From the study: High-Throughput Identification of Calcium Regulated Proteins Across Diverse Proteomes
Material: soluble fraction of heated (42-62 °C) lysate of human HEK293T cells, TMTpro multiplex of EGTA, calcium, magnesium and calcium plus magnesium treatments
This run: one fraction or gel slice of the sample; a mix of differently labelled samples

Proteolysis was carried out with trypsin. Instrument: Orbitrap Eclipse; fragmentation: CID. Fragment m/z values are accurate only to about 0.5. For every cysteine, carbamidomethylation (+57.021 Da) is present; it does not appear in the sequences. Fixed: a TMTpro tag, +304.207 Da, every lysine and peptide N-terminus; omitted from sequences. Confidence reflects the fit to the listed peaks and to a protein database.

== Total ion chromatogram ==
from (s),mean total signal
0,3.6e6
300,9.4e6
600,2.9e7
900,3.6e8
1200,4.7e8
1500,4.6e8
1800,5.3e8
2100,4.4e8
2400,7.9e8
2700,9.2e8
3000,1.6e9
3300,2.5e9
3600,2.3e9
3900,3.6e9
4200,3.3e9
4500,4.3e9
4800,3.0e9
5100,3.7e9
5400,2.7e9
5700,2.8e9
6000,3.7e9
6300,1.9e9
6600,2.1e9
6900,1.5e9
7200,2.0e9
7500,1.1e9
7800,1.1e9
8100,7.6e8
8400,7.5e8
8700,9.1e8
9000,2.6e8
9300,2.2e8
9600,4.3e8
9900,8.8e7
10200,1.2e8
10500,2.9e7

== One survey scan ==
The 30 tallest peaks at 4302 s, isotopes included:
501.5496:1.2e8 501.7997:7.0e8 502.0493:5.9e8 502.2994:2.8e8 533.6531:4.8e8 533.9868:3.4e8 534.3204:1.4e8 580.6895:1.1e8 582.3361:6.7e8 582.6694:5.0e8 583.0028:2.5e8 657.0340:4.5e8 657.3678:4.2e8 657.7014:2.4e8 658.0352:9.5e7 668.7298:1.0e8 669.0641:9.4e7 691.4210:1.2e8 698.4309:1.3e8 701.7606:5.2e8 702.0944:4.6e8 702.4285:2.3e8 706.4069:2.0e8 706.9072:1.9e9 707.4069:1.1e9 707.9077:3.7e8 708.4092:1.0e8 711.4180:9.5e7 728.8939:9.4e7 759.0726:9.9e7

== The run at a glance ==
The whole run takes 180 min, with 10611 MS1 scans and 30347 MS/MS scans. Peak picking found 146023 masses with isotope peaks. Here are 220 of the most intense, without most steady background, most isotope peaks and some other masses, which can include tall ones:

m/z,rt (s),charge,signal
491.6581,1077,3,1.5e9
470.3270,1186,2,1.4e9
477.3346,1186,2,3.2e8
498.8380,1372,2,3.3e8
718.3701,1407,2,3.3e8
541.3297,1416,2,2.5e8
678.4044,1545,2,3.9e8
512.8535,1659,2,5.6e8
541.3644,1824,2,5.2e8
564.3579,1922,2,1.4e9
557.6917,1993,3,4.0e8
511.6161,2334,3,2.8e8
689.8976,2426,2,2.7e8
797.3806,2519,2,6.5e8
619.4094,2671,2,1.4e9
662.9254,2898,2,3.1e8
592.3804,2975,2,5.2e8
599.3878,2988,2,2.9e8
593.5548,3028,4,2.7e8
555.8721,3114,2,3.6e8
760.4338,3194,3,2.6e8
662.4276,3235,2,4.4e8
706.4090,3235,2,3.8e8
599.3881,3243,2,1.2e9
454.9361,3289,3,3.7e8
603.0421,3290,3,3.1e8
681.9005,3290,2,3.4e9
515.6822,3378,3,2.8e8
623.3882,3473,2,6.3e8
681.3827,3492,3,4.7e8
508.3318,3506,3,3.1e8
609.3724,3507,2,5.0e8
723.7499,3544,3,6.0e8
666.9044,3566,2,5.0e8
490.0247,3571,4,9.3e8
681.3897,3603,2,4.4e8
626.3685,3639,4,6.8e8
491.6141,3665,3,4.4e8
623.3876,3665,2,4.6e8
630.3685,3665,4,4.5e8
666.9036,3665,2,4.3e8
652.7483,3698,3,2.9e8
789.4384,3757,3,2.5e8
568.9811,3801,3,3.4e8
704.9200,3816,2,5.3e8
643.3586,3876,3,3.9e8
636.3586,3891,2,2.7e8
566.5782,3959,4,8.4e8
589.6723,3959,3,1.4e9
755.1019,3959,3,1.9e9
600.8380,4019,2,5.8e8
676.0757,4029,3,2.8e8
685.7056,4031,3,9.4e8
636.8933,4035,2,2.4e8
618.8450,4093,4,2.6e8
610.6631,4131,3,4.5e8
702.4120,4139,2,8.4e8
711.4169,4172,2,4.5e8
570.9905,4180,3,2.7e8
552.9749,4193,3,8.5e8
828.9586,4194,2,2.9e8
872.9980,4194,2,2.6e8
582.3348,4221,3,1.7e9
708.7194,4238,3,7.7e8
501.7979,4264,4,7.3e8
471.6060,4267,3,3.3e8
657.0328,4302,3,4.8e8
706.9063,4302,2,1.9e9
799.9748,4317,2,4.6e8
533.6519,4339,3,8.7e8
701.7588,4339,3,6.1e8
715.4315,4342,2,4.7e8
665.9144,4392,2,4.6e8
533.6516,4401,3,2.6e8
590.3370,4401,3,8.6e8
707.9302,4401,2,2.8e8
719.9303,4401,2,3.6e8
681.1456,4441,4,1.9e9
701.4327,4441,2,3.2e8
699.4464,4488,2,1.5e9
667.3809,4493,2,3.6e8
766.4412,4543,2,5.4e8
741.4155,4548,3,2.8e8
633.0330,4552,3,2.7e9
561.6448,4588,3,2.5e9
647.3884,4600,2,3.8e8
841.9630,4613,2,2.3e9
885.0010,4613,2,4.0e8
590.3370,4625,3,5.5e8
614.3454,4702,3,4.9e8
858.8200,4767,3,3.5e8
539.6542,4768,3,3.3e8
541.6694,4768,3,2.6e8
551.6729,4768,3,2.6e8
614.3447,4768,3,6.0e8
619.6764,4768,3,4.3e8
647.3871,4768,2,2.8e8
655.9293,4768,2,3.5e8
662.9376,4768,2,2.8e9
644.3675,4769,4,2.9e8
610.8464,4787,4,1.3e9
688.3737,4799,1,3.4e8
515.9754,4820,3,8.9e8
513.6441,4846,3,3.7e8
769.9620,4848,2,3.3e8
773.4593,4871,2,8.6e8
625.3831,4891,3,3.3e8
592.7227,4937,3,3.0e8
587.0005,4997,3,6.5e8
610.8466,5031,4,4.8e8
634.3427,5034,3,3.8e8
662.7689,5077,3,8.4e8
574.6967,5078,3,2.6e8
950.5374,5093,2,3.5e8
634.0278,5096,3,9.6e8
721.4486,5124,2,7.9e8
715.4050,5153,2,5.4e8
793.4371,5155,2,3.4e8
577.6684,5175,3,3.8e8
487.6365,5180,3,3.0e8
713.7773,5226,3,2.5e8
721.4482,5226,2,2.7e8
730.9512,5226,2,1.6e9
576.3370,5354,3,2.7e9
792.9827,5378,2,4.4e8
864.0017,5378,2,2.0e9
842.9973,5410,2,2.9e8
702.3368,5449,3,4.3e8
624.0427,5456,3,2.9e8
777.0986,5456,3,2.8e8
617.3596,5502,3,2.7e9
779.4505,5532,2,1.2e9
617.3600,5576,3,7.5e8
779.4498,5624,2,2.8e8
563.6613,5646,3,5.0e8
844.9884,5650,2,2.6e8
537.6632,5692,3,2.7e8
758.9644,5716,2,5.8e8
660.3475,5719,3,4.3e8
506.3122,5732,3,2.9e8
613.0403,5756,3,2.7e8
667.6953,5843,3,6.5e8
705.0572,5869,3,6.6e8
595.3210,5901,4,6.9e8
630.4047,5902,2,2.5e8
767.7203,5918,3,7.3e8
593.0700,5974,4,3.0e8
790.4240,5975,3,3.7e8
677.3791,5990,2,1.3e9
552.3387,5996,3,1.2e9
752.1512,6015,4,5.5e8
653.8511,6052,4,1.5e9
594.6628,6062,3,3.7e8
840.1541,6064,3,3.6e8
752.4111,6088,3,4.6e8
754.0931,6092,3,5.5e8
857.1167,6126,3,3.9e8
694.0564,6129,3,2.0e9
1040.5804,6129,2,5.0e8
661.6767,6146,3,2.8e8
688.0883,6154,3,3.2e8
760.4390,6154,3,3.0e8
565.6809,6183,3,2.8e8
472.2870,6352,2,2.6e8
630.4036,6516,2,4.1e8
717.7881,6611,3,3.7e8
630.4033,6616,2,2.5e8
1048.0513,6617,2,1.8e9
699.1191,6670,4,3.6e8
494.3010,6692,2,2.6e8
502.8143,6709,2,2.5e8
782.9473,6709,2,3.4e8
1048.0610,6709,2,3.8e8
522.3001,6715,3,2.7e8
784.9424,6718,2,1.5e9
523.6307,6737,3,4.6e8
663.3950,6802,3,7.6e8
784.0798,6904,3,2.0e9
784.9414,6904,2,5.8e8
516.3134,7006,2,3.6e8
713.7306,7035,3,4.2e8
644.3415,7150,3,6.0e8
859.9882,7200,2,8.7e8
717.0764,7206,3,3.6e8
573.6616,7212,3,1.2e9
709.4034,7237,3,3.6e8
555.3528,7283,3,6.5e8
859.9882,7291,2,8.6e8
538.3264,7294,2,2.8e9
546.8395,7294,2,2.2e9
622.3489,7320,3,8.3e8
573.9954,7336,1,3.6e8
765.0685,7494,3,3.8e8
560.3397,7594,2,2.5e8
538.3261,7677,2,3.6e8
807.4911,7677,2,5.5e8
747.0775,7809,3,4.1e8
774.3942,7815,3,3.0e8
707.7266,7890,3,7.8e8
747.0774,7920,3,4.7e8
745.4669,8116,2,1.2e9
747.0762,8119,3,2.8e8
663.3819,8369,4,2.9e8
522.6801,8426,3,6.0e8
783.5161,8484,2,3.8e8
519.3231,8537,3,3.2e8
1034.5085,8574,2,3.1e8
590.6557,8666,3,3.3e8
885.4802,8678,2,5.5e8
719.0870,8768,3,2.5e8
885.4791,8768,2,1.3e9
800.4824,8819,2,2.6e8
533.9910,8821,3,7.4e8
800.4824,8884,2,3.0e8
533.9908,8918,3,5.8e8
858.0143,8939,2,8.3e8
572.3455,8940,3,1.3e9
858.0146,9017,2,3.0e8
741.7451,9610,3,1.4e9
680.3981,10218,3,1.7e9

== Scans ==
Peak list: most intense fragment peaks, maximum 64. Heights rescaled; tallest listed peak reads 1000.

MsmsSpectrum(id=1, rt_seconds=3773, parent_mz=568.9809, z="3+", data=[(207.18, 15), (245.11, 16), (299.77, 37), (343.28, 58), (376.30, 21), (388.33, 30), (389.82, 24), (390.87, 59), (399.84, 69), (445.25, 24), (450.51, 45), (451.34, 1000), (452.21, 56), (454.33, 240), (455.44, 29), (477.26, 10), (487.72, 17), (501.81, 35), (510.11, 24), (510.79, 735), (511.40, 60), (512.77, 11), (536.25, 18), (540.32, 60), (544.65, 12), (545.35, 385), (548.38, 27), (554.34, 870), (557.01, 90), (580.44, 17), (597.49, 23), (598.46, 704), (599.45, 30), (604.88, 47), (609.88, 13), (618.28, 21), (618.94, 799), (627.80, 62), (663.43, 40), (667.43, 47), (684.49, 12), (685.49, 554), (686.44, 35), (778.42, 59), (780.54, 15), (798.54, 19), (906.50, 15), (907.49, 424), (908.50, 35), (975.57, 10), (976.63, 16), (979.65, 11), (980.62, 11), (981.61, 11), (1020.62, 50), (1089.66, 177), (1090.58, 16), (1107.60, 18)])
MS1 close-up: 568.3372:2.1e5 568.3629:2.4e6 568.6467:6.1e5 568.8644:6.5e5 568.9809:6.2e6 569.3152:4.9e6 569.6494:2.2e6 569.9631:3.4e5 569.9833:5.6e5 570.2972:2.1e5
Ion assignments: 299.77 [y2^2], 343.28 [y3^2], 376.30 [b1], 389.82 [b5^2], 399.84 [y4^2], 445.25 [b6-H2O^2], 451.34 [y1], 452.21 [y1 M+1], 454.33 [b6^2], 501.81 [b7-H2O^2], 510.79 [b7^2], 545.35 [b8-H2O^2], 548.38 [b3], 554.34 [b8^2], 598.46 [y2], 599.45 [y2 M+1], 618.94 [b9-H2O^2], 627.80 [b9^2], 663.43 [b4], 667.43 [y3-H2O], 685.49 [y3], 686.44 [y3 M+1], 778.42 [b5], 907.49 [b6], 908.50 [b6 M+1], 1020.62 [b7], 1089.66 [b8-H2O], 1090.58 [b8-H2O M+1], 1107.60 [b8]
Hits:
- ATADDELSFK | 99%
Source protein: Growth factor receptor-bound protein 2 (GRB2, P62993)

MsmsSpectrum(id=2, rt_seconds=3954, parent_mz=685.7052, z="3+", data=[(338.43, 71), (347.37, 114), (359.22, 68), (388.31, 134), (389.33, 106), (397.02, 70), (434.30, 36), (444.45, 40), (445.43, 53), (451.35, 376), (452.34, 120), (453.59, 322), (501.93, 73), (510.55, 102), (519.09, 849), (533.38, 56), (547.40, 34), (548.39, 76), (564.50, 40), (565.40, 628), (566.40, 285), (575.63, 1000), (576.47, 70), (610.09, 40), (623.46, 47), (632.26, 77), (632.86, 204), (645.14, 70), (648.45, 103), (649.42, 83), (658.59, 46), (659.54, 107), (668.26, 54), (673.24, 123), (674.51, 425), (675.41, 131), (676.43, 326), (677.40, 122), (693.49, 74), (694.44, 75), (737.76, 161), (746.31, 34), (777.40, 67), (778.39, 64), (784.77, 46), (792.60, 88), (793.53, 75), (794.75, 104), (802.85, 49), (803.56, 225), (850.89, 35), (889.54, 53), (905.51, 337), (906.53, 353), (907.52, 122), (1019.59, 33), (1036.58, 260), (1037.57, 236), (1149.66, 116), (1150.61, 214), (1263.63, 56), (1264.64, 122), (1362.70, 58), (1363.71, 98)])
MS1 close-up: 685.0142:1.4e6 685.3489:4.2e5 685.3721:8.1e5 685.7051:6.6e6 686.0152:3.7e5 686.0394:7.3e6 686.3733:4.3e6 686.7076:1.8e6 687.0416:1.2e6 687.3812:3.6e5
Ion assignments: 347.37 [y3^2], 397.02 [y4^2], 451.35 [y1], 452.34 [y1 M+1], 510.55 [y6^2], 519.09 [b6^2], 533.38 [b2], 547.40 [y2-H2O], 548.39 [y2-NH3], 565.40 [y2], 566.40 [y2 M+1], 575.63 [b7^2 or y7^2], 623.46 [b8-H2O^2], 632.26 [b8^2], 648.45 [b3], 676.43 [y3-NH3], 677.40 [y3-NH3 M+1], 693.49 [y3], 777.40 [b4], 792.60 [y4], 889.54 [y5-NH3], 905.51 [b5], 906.53 [y5], 907.52 [y5 M+1], 1036.58 [b6], 1149.66 [b7], 1150.61 [y7], 1263.63 [b8], 1362.70 [b9]
Hits:
- EVDEQMLNVQNK | 99%
Source protein: Tubulin beta chain (TUBB, P07437) (or a close relative)

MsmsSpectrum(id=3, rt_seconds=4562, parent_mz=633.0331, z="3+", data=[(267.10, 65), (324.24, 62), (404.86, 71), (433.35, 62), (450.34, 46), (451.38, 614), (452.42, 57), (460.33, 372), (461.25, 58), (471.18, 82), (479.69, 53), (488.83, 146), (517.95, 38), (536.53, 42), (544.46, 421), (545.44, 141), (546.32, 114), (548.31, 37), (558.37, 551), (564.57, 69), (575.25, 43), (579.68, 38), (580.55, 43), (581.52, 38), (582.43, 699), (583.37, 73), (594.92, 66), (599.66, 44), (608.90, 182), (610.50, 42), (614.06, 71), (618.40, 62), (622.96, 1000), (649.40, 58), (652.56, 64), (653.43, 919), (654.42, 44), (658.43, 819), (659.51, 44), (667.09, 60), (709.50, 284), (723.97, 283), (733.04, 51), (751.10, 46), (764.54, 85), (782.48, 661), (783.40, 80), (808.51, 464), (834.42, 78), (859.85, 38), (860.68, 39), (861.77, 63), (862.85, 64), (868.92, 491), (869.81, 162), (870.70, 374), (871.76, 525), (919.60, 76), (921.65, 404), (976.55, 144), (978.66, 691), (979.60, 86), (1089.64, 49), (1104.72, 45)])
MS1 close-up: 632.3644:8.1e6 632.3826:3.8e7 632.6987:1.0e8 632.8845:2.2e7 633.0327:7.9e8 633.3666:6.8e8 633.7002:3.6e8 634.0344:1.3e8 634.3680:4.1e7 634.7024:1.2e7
Ion assignments: 451.38 [y1], 460.33 [y5^2], 488.83 [y6^2], 558.37 [b7^2], 582.43 [y2], 583.37 [y2 M+1], 594.92 [y8^2], 622.96 [b8^2], 653.43 [y3], 654.42 [y3 M+1], 658.43 [b9^2], 709.50 [b3], 723.97 [b10^2 or y10-H2O^2], 733.04 [y10^2], 764.54 [y4-H2O], 782.48 [y4], 783.40 [y4 M+1], 808.51 [b4], 919.60 [y5], 921.65 [b5], 976.55 [y6], 978.66 [b6], 979.60 [b6 M+1], 1089.64 [y7]
Hits:
- QLYVLGHEAMK | 99%
Source protein: Ubiquitin-like modifier-activating enzyme 1 (UBA1, P22314)

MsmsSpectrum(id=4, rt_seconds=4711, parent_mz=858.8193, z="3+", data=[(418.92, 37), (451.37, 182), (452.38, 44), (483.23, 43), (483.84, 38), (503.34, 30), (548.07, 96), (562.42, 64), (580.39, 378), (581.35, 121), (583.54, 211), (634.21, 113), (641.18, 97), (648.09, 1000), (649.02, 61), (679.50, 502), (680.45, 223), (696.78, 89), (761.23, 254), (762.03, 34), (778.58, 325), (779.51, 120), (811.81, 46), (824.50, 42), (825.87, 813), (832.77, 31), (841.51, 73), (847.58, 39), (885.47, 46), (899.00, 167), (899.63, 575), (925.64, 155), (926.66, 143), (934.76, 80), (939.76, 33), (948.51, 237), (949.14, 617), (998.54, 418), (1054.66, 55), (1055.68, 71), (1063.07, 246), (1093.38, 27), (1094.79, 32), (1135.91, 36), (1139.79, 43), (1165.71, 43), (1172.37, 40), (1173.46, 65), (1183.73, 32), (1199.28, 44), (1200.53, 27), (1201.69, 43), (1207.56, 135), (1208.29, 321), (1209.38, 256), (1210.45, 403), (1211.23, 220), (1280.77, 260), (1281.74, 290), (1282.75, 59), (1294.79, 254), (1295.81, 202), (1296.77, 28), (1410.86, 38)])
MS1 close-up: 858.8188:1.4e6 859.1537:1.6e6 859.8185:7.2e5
Ion assignments: 418.92 [b2^2], 451.37 [y1], 452.38 [y1 M+1], 548.07 [b4^2], 562.42 [y2-H2O], 580.39 [y2], 581.35 [y2 M+1], 583.54 [b5^2 or y7-H2O^2], 641.18 [y8^2], 648.09 [b6^2], 679.50 [y3], 680.45 [y3 M+1], 696.78 [b7^2 or y9-H2O^2], 761.23 [b8^2], 778.58 [y4], 779.51 [y4 M+1], 825.87 [b9^2], 899.00 [b10^2], 925.64 [y5], 948.51 [b11^2], 998.54 [b12^2], 1054.66 [y6], 1063.07 [b13^2], 1094.79 [b4], 1183.73 [y7], 1280.77 [y8], 1294.79 [b6], 1295.81 [b6 M+1]
Hits:
- KVEEAEPEEFVVEK | 99%
Source protein: Chromobox protein homolog 3 (CBX3, Q13185)

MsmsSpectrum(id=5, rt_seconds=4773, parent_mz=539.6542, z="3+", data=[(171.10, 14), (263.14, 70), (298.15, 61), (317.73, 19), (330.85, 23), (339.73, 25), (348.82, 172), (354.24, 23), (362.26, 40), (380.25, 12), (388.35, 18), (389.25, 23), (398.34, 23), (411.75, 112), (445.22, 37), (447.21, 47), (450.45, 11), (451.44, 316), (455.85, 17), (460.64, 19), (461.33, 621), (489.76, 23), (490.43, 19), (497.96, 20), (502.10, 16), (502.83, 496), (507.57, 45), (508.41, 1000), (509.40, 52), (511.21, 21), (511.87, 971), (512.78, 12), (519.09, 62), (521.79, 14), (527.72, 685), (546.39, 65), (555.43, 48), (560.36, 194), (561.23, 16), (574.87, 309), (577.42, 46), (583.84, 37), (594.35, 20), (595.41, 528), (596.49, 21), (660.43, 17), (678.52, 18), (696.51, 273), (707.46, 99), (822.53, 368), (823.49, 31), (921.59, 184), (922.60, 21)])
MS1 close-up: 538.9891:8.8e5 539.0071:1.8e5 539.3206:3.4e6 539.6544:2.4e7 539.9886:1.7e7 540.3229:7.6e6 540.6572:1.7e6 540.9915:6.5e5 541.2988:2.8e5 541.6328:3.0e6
Ion assignments: 298.15 [y3^2], 348.82 [y4^2], 362.26 [b1], 389.25 [y5-H2O^2], 398.34 [y5^2], 411.75 [b5^2], 451.44 [y1], 461.33 [b2 or b6^2], 502.83 [b7-H2O^2], 508.41 [y2], 509.40 [y2 M+1], 511.87 [b7^2], 546.39 [b8-H2O^2], 555.43 [b8^2], 560.36 [b3], 561.23 [b3 M+1], 574.87 [b9-H2O^2], 577.42 [y3-H2O], 583.84 [b9^2], 595.41 [y3], 596.49 [y3 M+1], 696.51 [y4], 707.46 [b4], 822.53 [b5], 823.49 [b5 M+1], 921.59 [b6], 922.60 [b6 M+1]
Hits:
- GVVFDVTSGK | 99%
Source protein: Neudesin (NENF, Q9UMX5)

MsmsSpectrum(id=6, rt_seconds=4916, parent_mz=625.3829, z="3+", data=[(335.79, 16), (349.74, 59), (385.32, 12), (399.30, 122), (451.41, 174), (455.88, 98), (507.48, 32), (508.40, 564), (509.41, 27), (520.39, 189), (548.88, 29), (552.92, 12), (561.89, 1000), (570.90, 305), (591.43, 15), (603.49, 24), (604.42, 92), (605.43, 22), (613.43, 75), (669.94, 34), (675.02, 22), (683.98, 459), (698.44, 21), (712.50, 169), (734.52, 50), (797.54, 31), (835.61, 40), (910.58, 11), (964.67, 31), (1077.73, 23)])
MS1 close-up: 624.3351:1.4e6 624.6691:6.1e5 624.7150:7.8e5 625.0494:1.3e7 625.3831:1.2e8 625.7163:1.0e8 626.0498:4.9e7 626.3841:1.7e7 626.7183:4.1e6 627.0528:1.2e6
Ion assignments: 349.74 [b3^2], 399.30 [b4^2], 451.41 [y1], 455.88 [b5^2], 508.40 [y2], 509.41 [y2 M+1], 520.39 [b6^2], 561.89 [b7-H2O^2], 570.90 [b7^2], 603.49 [y3-H2O], 604.42 [y3-NH3], 605.43 [y3-NH3 M+1], 675.02 [b9-H2O^2], 683.98 [b9^2], 698.44 [b3], 712.50 [b10^2 or y10-H2O^2], 734.52 [y4], 797.54 [b4], 835.61 [y5], 910.58 [b5], 964.67 [y6], 1077.73 [y7]
Hits:
- QQHVIETLIGK | 99%
Source protein: T-complex protein 1 subunit epsilon (CCT5, P48643)

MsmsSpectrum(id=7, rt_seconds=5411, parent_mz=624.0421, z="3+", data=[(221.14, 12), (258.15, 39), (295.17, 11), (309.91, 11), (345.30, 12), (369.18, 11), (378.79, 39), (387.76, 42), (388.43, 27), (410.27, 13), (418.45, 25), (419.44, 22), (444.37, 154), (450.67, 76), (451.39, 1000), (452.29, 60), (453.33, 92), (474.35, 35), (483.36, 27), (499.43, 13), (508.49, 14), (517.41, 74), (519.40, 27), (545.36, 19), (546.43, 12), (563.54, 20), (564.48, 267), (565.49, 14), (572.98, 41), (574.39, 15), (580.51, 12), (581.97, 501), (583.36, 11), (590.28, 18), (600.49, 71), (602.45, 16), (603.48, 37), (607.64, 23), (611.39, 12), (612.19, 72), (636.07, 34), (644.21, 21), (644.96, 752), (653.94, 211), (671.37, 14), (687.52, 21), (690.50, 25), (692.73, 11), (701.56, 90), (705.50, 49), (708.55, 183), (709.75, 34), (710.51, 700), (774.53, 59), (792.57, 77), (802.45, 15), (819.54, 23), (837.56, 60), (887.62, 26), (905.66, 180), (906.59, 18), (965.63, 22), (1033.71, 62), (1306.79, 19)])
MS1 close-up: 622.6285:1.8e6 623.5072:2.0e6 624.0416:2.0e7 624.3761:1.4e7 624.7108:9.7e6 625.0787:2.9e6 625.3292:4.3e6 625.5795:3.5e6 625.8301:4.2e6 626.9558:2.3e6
Ion assignments: 418.45 [b1], 444.37 [b6-H2O^2], 451.39 [y1], 452.29 [y1 M+1], 453.33 [b6^2], 474.35 [y6-H2O^2], 483.36 [y6^2], 517.41 [b7^2], 519.40 [b2], 564.48 [y2], 565.49 [y2 M+1], 572.98 [b8-H2O^2], 581.97 [b8^2], 600.49 [b3-H2O], 603.48 [y3-H2O], 644.96 [b10-H2O^2], 653.94 [b10^2], 687.52 [b4-H2O], 690.50 [y4-H2O], 701.56 [b11-H2O^2], 705.50 [b4], 708.55 [y4], 709.75 [y4 M+1], 710.51 [b11^2], 774.53 [b5-H2O], 792.57 [b5], 819.54 [y5-H2O], 837.56 [y5], 887.62 [b6-H2O], 905.66 [b6], 906.59 [b6 M+1], 965.63 [y6], 1033.71 [b7], 1306.79 [b10]
Hits:
- LTVSSLQESGLK | 99%
Source protein: Filamin-A (FLNA, P21333)

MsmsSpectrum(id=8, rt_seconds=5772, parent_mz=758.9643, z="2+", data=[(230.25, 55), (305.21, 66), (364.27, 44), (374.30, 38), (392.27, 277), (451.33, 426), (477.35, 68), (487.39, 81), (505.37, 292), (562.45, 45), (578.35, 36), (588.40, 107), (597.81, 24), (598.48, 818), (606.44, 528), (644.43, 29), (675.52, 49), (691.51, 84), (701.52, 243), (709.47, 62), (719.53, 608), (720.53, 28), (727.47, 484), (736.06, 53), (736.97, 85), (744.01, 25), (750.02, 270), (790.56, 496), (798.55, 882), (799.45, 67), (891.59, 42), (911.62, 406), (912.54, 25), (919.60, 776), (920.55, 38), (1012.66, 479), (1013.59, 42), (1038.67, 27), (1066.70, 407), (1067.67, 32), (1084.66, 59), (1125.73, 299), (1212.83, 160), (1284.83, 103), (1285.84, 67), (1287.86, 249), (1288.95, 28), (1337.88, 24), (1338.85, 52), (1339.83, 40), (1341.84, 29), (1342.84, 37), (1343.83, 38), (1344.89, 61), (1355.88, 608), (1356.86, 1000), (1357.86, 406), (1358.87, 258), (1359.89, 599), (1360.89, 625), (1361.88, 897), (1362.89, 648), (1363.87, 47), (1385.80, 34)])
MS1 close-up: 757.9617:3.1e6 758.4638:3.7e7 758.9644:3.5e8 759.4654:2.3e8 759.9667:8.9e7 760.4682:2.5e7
Ion assignments: 364.27 [a1], 392.27 [b1], 451.33 [y1], 477.35 [a2], 487.39 [b2-H2O], 505.37 [b2], 578.35 [a3], 588.40 [b3-H2O], 598.48 [y2], 606.44 [b3], 691.51 [a4], 701.52 [b4-H2O], 709.47 [y3-H2O], 719.53 [b4], 720.53 [b4 M+1], 727.47 [y3], 750.02 [p-H2O^2], 790.56 [b5], 798.55 [y4], 799.45 [y4 M+1], 891.59 [a6], 911.62 [y5], 912.54 [y5 M+1], 919.60 [b6], 920.55 [b6 M+1], 1012.66 [y6], 1013.59 [y6 M+1], 1038.67 [a7], 1066.70 [b7], 1067.67 [b7 M+1], 1125.73 [y7]
Hits:
- SLTIAEFK | 99%
Source protein: Tubulin-folding cofactor B (TBCB, Q99426)

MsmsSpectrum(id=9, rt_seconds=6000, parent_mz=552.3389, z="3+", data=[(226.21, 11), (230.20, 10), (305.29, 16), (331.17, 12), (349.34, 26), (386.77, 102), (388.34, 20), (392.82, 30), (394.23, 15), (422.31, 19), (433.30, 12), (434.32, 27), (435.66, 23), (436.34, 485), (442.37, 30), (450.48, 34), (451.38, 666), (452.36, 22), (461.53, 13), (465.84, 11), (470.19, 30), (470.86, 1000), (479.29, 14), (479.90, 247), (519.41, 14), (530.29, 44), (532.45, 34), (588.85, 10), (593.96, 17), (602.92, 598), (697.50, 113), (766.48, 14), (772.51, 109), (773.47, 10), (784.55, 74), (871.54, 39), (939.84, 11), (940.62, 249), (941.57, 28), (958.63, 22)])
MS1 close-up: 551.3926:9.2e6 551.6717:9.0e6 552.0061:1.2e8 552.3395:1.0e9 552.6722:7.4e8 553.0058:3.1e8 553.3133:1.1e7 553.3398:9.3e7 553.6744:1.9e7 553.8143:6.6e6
Ion assignments: 349.34 [y3^2], 386.77 [b4^2], 392.82 [y4^2], 436.34 [b5^2], 442.37 [y5^2], 451.38 [y1], 452.36 [y1 M+1], 470.86 [b6-H2O^2], 479.90 [b6^2], 532.45 [y2-H2O], 602.92 [b8^2], 697.50 [y3], 772.51 [b4], 773.47 [b4 M+1], 784.55 [y4], 871.54 [b5], 940.62 [b6-H2O], 958.63 [b6]
Hits:
- ELPQVSFVK | 99%
Source protein: Glutaredoxin-3 (GLRX3, O76003)

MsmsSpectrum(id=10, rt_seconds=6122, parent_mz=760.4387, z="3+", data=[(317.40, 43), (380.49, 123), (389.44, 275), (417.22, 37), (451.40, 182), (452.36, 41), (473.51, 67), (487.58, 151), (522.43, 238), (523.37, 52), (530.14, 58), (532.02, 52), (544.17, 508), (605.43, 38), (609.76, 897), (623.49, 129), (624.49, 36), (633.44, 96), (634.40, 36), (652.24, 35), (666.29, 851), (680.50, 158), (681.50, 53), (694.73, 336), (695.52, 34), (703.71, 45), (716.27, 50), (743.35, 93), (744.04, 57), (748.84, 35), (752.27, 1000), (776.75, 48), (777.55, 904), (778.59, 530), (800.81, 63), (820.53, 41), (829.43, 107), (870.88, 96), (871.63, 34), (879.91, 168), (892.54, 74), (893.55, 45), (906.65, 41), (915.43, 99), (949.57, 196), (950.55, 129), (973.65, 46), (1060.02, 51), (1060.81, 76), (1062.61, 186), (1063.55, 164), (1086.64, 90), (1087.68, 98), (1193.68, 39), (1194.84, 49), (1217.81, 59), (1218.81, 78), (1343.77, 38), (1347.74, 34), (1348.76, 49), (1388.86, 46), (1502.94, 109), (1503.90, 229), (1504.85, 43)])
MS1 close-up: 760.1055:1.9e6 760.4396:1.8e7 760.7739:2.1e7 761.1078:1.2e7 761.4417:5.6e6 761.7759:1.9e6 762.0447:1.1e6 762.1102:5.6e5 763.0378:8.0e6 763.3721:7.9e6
Ion assignments: 317.40 [b3^2], 389.44 [y5^2], 451.40 [y1], 452.36 [y1 M+1], 487.58 [b6^2], 522.43 [y2], 523.37 [y2 M+1], 532.02 [y8^2], 544.17 [b7^2], 609.76 [b8^2], 623.49 [y3], 624.49 [y3 M+1], 633.44 [b3], 634.40 [b3 M+1], 666.29 [b9^2], 680.50 [y4], 681.50 [y4 M+1], 694.73 [b10^2], 752.27 [b11^2], 777.55 [y5], 778.59 [y5 M+1], 800.81 [b12^2], 829.43 [b13^2], 870.88 [b14-H2O^2 or b14-NH3^2], 879.91 [b14^2], 892.54 [y6], 893.55 [y6 M+1], 915.43 [b15^2], 949.57 [y7], 950.55 [y7 M+1], 973.65 [b6], 1062.61 [y8], 1086.64 [b7], 1193.68 [y9], 1217.81 [b8], 1502.94 [b11]
Hits:
- RGDINLLMLGDPGTAK | 99%
Source protein: DNA replication licensing factor MCM5 (MCM5, P33992)

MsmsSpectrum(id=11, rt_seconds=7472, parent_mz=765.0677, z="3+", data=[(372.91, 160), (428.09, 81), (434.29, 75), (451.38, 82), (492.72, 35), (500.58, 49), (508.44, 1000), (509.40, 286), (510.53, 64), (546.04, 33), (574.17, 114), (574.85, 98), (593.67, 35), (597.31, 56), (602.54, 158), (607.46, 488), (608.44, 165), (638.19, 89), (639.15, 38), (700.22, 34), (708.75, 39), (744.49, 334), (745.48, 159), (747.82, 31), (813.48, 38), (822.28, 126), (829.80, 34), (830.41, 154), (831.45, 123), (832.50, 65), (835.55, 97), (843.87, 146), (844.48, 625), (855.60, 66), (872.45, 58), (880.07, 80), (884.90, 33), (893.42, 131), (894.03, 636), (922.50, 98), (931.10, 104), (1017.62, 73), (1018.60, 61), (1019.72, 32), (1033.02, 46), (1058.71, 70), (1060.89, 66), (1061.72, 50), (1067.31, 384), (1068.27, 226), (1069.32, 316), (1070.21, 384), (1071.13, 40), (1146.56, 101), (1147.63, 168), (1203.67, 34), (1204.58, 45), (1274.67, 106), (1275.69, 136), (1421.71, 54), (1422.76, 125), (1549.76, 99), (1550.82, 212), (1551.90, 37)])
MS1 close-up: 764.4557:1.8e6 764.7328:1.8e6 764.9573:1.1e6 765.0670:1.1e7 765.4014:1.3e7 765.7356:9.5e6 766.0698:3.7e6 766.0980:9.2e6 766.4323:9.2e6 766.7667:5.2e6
Ion assignments: 372.91 [y4^2 or b3^2], 451.38 [y1], 508.44 [y2], 509.40 [y2 M+1], 546.04 [y7^2], 574.17 [y8^2 or b6^2], 597.31 [b2], 602.54 [b7^2], 607.46 [y3], 608.44 [y3 M+1], 638.19 [b8^2], 744.49 [y4], 745.48 [y4 M+1], 813.48 [b4-H2O], 843.87 [b11^2], 855.60 [y5-NH3], 872.45 [y5], 893.42 [b12^2], 1017.62 [b5], 1146.56 [b6], 1147.63 [y8], 1203.67 [b7], 1274.67 [b8], 1421.71 [b9], 1549.76 [b10 or y11]
Hits:
- EYFSWEGAFQHVGK | 99%
Source protein: Elongation factor 1-gamma (EEF1G, P26641)

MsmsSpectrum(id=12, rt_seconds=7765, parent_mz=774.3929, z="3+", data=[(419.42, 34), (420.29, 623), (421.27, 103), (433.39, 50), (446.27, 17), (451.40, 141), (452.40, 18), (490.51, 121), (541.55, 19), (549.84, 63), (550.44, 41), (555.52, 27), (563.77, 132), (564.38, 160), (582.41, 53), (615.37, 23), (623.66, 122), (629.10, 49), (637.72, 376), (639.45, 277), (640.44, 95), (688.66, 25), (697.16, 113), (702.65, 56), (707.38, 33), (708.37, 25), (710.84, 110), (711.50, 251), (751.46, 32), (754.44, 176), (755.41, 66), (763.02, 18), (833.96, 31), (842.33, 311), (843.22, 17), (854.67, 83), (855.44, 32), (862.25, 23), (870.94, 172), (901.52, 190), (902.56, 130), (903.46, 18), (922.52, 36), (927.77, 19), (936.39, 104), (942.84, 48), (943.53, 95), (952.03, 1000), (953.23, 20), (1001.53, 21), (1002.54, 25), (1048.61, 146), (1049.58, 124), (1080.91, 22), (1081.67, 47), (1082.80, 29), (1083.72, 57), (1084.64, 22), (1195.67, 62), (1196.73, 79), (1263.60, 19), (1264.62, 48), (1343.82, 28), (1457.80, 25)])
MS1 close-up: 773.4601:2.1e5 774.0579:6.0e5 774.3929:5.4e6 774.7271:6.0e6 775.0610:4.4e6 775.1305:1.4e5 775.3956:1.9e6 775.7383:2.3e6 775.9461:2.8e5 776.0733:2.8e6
Ion assignments: 420.29 [b1], 421.27 [b1 M+1], 451.40 [y1], 452.40 [y1 M+1], 490.51 [b6^2], 563.77 [b7^2], 582.41 [y2], 637.72 [b8^2], 639.45 [y3], 640.44 [y3 M+1], 710.84 [b9^2], 751.46 [b4], 754.44 [y4], 755.41 [y4 M+1], 842.33 [b11^2], 854.67 [y11^2], 901.52 [y5], 902.56 [y5 M+1], 936.39 [b13^2], 1048.61 [y6], 1195.67 [y7]
Hits:
- DPPHNNFFFFDGMK | 99%
Source protein: SUMO-activating enzyme subunit 1 (SAE1, Q9UBE0)

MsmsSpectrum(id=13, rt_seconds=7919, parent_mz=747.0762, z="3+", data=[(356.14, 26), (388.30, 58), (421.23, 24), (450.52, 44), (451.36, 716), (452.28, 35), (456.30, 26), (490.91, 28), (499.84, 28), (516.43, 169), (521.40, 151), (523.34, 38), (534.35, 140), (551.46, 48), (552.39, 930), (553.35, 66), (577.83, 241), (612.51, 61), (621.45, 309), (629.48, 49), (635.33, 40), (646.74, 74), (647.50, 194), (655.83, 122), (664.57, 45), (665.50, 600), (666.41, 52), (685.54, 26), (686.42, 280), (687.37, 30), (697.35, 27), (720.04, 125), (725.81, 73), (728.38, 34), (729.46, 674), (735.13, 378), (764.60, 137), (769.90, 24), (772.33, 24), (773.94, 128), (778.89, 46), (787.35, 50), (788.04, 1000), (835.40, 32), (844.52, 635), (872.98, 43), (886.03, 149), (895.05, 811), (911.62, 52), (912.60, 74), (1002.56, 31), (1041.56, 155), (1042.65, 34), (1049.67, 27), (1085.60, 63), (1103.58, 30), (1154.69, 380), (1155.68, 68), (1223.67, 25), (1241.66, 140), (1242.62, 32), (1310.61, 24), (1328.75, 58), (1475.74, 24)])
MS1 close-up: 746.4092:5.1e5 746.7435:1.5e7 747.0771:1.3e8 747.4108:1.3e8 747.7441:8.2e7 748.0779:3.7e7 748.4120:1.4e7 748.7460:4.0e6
Ion assignments: 451.36 [y1], 452.28 [y1 M+1], 456.30 [y5^2], 499.84 [y6^2], 521.40 [b6^2], 523.34 [b2], 534.35 [y2-H2O or y7-H2O^2], 552.39 [y2], 553.35 [y2 M+1], 577.83 [b7^2], 612.51 [b8-H2O^2], 621.45 [b8^2], 647.50 [y3-H2O], 664.57 [y9^2], 665.50 [y3], 666.41 [y3 M+1], 686.42 [b3], 687.37 [b3 M+1], 720.04 [y10-H2O^2], 764.60 [y4], 778.89 [b11-H2O^2], 788.04 [b11^2], 844.52 [b12^2], 886.03 [b13-H2O^2], 895.05 [b13^2], 911.62 [y5], 912.60 [b5], 1041.56 [b6], 1042.65 [b6 M+1], 1085.60 [y7], 1154.69 [b7], 1155.68 [b7 M+1], 1223.67 [b8-H2O], 1241.66 [b8], 1242.62 [b8 M+1], 1328.75 [b9], 1475.74 [b10]
Hits:
- AFYPEEISSM[+15.9949]VLTK | 99%
Source protein: Heat shock 70 kDa protein 1A (HSPA1A, P0DMV8) (or a close relative)

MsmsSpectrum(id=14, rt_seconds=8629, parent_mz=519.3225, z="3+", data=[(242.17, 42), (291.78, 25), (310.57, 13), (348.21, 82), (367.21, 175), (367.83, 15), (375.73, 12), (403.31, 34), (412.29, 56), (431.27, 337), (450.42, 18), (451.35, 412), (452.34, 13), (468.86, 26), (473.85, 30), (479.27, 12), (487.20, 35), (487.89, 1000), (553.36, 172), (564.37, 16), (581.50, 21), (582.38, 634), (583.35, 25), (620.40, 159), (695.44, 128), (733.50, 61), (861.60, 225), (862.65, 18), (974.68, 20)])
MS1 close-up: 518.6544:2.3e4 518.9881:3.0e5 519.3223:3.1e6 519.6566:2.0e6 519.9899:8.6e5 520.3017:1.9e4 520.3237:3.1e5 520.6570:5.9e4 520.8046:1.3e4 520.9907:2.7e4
Ion assignments: 291.78 [y2^2], 348.21 [y3^2], 367.21 [b4^2], 403.31 [y4-H2O^2], 412.29 [y4^2], 431.27 [b5^2], 451.35 [y1], 452.34 [y1 M+1], 468.86 [y5^2], 487.89 [b6^2], 553.36 [b7^2], 582.38 [y2], 583.35 [y2 M+1], 620.40 [b3], 695.44 [y3], 733.50 [b4], 861.60 [b5], 862.65 [b5 M+1], 974.68 [b6]
Hits:
- MAILQIMK | 99%
Source protein: Transcription intermediary factor 1-beta (TRIM28, Q13263)

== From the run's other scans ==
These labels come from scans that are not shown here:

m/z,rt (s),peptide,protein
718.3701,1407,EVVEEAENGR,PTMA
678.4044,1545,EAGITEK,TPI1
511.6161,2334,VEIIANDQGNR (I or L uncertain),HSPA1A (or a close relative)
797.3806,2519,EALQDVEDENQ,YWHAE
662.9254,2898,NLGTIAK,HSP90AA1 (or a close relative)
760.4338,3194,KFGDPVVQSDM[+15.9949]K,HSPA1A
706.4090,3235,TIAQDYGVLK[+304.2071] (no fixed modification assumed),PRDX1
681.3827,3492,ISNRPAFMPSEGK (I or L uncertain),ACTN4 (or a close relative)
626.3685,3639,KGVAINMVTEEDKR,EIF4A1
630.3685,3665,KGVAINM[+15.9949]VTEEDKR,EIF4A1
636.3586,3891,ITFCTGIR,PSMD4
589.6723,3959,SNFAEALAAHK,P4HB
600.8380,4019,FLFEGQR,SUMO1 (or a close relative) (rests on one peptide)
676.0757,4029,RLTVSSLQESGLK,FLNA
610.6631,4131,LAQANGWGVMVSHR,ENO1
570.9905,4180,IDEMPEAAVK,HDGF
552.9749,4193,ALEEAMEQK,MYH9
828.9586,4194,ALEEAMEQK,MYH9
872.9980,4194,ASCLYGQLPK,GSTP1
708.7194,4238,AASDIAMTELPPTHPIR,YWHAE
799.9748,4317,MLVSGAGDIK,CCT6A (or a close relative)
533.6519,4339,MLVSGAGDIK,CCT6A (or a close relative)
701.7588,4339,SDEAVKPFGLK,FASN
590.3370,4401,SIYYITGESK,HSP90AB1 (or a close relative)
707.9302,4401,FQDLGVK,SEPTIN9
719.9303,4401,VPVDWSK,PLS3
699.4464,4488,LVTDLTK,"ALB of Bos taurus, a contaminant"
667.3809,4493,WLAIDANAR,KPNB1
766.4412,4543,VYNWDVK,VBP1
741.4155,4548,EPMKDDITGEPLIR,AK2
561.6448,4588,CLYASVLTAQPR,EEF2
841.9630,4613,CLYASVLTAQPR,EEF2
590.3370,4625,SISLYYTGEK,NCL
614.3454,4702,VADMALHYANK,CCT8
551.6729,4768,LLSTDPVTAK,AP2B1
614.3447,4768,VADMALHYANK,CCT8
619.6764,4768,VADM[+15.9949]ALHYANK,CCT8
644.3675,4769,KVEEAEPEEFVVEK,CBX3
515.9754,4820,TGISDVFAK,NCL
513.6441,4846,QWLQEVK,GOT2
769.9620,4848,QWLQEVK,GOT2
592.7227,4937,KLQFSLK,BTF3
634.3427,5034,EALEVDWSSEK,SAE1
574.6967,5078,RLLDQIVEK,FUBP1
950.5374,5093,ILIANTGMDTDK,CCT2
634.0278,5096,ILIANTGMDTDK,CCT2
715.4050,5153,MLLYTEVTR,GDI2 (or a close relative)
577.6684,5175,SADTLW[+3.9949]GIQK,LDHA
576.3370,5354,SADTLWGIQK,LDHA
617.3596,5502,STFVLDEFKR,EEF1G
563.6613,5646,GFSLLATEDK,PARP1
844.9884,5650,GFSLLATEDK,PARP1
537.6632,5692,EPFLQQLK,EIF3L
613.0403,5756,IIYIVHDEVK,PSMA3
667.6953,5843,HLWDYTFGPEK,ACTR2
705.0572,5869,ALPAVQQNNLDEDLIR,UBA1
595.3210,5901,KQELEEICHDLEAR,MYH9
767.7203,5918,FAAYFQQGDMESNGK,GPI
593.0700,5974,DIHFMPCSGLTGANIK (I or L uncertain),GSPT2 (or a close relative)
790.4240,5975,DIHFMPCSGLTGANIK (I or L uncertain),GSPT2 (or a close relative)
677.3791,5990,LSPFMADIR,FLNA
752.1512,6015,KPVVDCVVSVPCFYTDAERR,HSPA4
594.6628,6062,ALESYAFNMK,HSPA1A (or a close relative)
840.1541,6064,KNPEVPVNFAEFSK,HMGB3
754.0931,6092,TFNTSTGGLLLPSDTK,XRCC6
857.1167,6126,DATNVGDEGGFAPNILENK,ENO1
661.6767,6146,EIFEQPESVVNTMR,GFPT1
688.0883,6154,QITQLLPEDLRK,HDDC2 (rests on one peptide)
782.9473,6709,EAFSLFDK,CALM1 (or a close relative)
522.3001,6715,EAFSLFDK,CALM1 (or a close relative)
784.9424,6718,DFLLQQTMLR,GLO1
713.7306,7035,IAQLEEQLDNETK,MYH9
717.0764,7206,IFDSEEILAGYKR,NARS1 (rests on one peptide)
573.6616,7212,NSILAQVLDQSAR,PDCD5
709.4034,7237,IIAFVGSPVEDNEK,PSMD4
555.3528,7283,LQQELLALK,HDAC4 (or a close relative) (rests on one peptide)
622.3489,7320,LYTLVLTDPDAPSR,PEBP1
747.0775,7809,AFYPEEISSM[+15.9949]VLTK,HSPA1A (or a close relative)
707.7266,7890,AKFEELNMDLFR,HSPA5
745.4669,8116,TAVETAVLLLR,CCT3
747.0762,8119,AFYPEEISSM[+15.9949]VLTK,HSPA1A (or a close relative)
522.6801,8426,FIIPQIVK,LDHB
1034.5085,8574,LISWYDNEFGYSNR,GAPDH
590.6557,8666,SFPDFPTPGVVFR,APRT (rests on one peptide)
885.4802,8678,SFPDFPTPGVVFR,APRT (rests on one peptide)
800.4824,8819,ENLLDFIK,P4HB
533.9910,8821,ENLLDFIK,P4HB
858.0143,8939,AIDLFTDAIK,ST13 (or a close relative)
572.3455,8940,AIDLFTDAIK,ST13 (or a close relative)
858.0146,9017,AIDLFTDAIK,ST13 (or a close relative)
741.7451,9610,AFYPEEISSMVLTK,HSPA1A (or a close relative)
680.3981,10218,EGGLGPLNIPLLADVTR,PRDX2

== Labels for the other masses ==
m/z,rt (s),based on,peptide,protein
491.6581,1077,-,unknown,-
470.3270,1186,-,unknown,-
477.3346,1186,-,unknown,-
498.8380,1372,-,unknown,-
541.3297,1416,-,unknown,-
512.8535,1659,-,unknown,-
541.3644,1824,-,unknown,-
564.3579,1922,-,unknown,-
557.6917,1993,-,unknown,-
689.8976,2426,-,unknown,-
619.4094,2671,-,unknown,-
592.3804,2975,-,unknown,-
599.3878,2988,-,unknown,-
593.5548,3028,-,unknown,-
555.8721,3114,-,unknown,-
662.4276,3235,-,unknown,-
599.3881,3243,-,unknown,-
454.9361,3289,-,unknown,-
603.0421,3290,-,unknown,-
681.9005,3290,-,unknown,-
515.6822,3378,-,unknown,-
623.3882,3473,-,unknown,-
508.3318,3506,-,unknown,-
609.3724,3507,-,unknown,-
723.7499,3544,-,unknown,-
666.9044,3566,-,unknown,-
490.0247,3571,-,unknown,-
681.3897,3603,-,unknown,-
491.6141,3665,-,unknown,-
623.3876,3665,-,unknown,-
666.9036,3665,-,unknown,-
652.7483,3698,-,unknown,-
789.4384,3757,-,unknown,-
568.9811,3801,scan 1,ATADDELSFK,GRB2
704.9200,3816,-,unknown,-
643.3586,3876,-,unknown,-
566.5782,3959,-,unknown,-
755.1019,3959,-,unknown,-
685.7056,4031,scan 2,EVDEQMLNVQNK,TUBB (or a close relative)
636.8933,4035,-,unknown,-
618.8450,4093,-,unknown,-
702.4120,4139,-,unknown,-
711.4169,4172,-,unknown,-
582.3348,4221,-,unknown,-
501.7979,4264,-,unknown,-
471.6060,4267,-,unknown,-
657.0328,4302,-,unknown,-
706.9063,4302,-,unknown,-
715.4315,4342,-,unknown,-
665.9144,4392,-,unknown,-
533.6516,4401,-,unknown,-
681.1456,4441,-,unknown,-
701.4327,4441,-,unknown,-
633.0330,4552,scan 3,QLYVLGHEAMK,UBA1
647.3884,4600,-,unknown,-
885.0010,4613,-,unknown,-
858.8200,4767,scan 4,KVEEAEPEEFVVEK,CBX3
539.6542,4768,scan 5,GVVFDVTSGK,NENF
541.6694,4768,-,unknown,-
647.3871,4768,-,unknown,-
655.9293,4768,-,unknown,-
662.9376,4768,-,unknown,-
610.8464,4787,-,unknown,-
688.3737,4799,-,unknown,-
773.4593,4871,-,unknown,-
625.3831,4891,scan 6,QQHVIETLIGK,CCT5
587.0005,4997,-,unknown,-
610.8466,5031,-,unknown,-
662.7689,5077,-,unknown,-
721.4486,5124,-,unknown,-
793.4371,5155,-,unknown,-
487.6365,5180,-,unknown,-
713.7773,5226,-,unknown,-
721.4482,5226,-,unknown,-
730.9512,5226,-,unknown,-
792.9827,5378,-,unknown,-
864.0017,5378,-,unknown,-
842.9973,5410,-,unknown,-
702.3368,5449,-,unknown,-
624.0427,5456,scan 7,LTVSSLQESGLK,FLNA
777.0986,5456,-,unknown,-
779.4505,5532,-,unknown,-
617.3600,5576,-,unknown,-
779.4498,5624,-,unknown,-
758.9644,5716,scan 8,SLTIAEFK,TBCB
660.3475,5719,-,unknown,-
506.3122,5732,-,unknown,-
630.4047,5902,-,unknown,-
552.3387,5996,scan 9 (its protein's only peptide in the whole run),ELPQVSFVK,GLRX3 (rests on one peptide)
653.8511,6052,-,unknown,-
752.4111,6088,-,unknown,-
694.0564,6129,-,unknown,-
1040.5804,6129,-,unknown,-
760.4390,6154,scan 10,RGDINLLMLGDPGTAK,MCM5
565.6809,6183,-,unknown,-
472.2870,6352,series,"probably a PEG-type polymer or detergent, in a series 44.026 Da apart in neutral mass",-
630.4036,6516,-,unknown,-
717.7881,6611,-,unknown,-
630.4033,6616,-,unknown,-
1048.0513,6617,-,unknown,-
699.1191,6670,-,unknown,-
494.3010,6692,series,"probably a PEG-type polymer or detergent, in a series 44.026 Da apart in neutral mass",-
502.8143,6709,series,"probably a PEG-type polymer or detergent, in a series 44.026 Da apart in neutral mass",-
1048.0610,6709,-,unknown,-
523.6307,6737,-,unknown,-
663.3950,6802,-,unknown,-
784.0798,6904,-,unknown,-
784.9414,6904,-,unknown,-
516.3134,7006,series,"probably a PEG-type polymer or detergent, in a series 44.026 Da apart in neutral mass",-
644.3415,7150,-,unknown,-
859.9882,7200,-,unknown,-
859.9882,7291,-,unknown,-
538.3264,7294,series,"probably a PEG-type polymer or detergent, in a series 44.026 Da apart in neutral mass",-
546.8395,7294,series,"probably a PEG-type polymer or detergent, in a series 44.026 Da apart in neutral mass",-
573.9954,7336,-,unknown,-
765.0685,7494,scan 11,EYFSWEGAFQHVGK,EEF1G
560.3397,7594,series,"probably a PEG-type polymer or detergent, in a series 44.026 Da apart in neutral mass",-
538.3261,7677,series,"probably a PEG-type polymer or detergent, in a series 44.026 Da apart in neutral mass",-
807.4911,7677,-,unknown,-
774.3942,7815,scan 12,DPPHNNFFFFDGMK,SAE1
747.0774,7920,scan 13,AFYPEEISSM[+15.9949]VLTK,HSPA1A (or a close relative)
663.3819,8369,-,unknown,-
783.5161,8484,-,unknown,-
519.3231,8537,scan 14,MAILQIMK,TRIM28
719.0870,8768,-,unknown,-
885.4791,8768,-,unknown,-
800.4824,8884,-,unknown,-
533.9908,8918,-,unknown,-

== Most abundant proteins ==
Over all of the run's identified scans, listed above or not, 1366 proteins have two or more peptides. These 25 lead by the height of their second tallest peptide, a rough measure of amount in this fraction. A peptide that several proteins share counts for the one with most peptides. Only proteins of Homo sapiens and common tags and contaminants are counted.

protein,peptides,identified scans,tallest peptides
"Heat shock 70 kDa protein 1A (HSPA1A, P0DMV8)",18,93,1.9e9 1.4e9 3.7e8
"Protein disulfide-isomerase (P4HB, P07237)",7,18,1.4e9 7.4e8 2.3e8
"Myosin-9 (MYH9, P35579)",19,48,8.5e8 6.9e8 4.2e8
"Ubiquitin-like modifier-activating enzyme 1 (UBA1, P22314)",10,25,2.7e9 6.6e8 2.2e7
"14-3-3 protein epsilon (YWHAE, P62258)",11,43,7.7e8 6.5e8 1.1e8
"Nucleolin (NCL, P19338)",6,14,8.9e8 5.5e8 2.7e7
"X-ray repair cross-complementing protein 6 (XRCC6, P12956)",5,14,6.0e8 5.5e8 8.8e7
"Filamin-A (FLNA, P21333)",19,44,1.3e9 4.8e8 2.9e8
"Alpha-enolase (ENO1, P06733)",10,46,4.5e8 3.9e8 6.2e7
"Elongation factor 1-gamma (EEF1G, P26641)",6,18,2.7e9 3.8e8 4.9e6
"SUMO-activating enzyme subunit 1 (SAE1, Q9UBE0)",5,22,3.8e8 3.0e8 4.7e6
"Hsc70-interacting protein (ST13, P50502) (or a close relative)",3,29,8.3e8 2.9e8 9.2e5
"26S proteasome non-ATPase regulatory subunit 4 (PSMD4, P55036)",2,7,3.6e8 2.7e8
"6-phosphogluconate dehydrogenase, decarboxylating (PGD, P52209)",4,20,2.1e8 2.1e8 6.2e6
"T-complex protein 1 subunit theta (CCT8, P50990)",5,17,6.0e8 1.9e8 1.1e7
"Alpha-actinin-4 (ACTN4, O43707)",16,35,4.7e8 1.8e8 9.1e7
"Importin-5 (IPO5, O00410)",5,24,1.9e8 1.7e8 7.8e7
"Adenylate kinase 2, mitochondrial (AK2, P54819)",3,24,2.8e8 1.7e8 1.7e7
"Heat shock protein HSP 90-alpha (HSP90AA1, P07900)",19,31,3.1e8 1.6e8 7.3e7
"Carbonyl reductase [NADPH] 1 (CBR1, P16152)",4,5,1.9e8 1.5e8 2.9e6
"Tubulin beta chain (TUBB, P07437)",9,33,9.4e8 1.4e8 3.9e7
"Endoplasmic reticulum chaperone BiP (HSPA5, P11021)",4,21,7.8e8 1.4e8 4.0e6
"D-3-phosphoglycerate dehydrogenase (PHGDH, O43175)",5,12,4.0e8 1.4e8 3.5e7
"3'(2'),5'-bisphosphate nucleotidase 1 (BPNT1, O95861)",3,6,1.5e8 1.4e8 2.2e5
"ATP-citrate synthase (ACLY, P53396)",11,37,1.9e8 1.3e8 2.5e7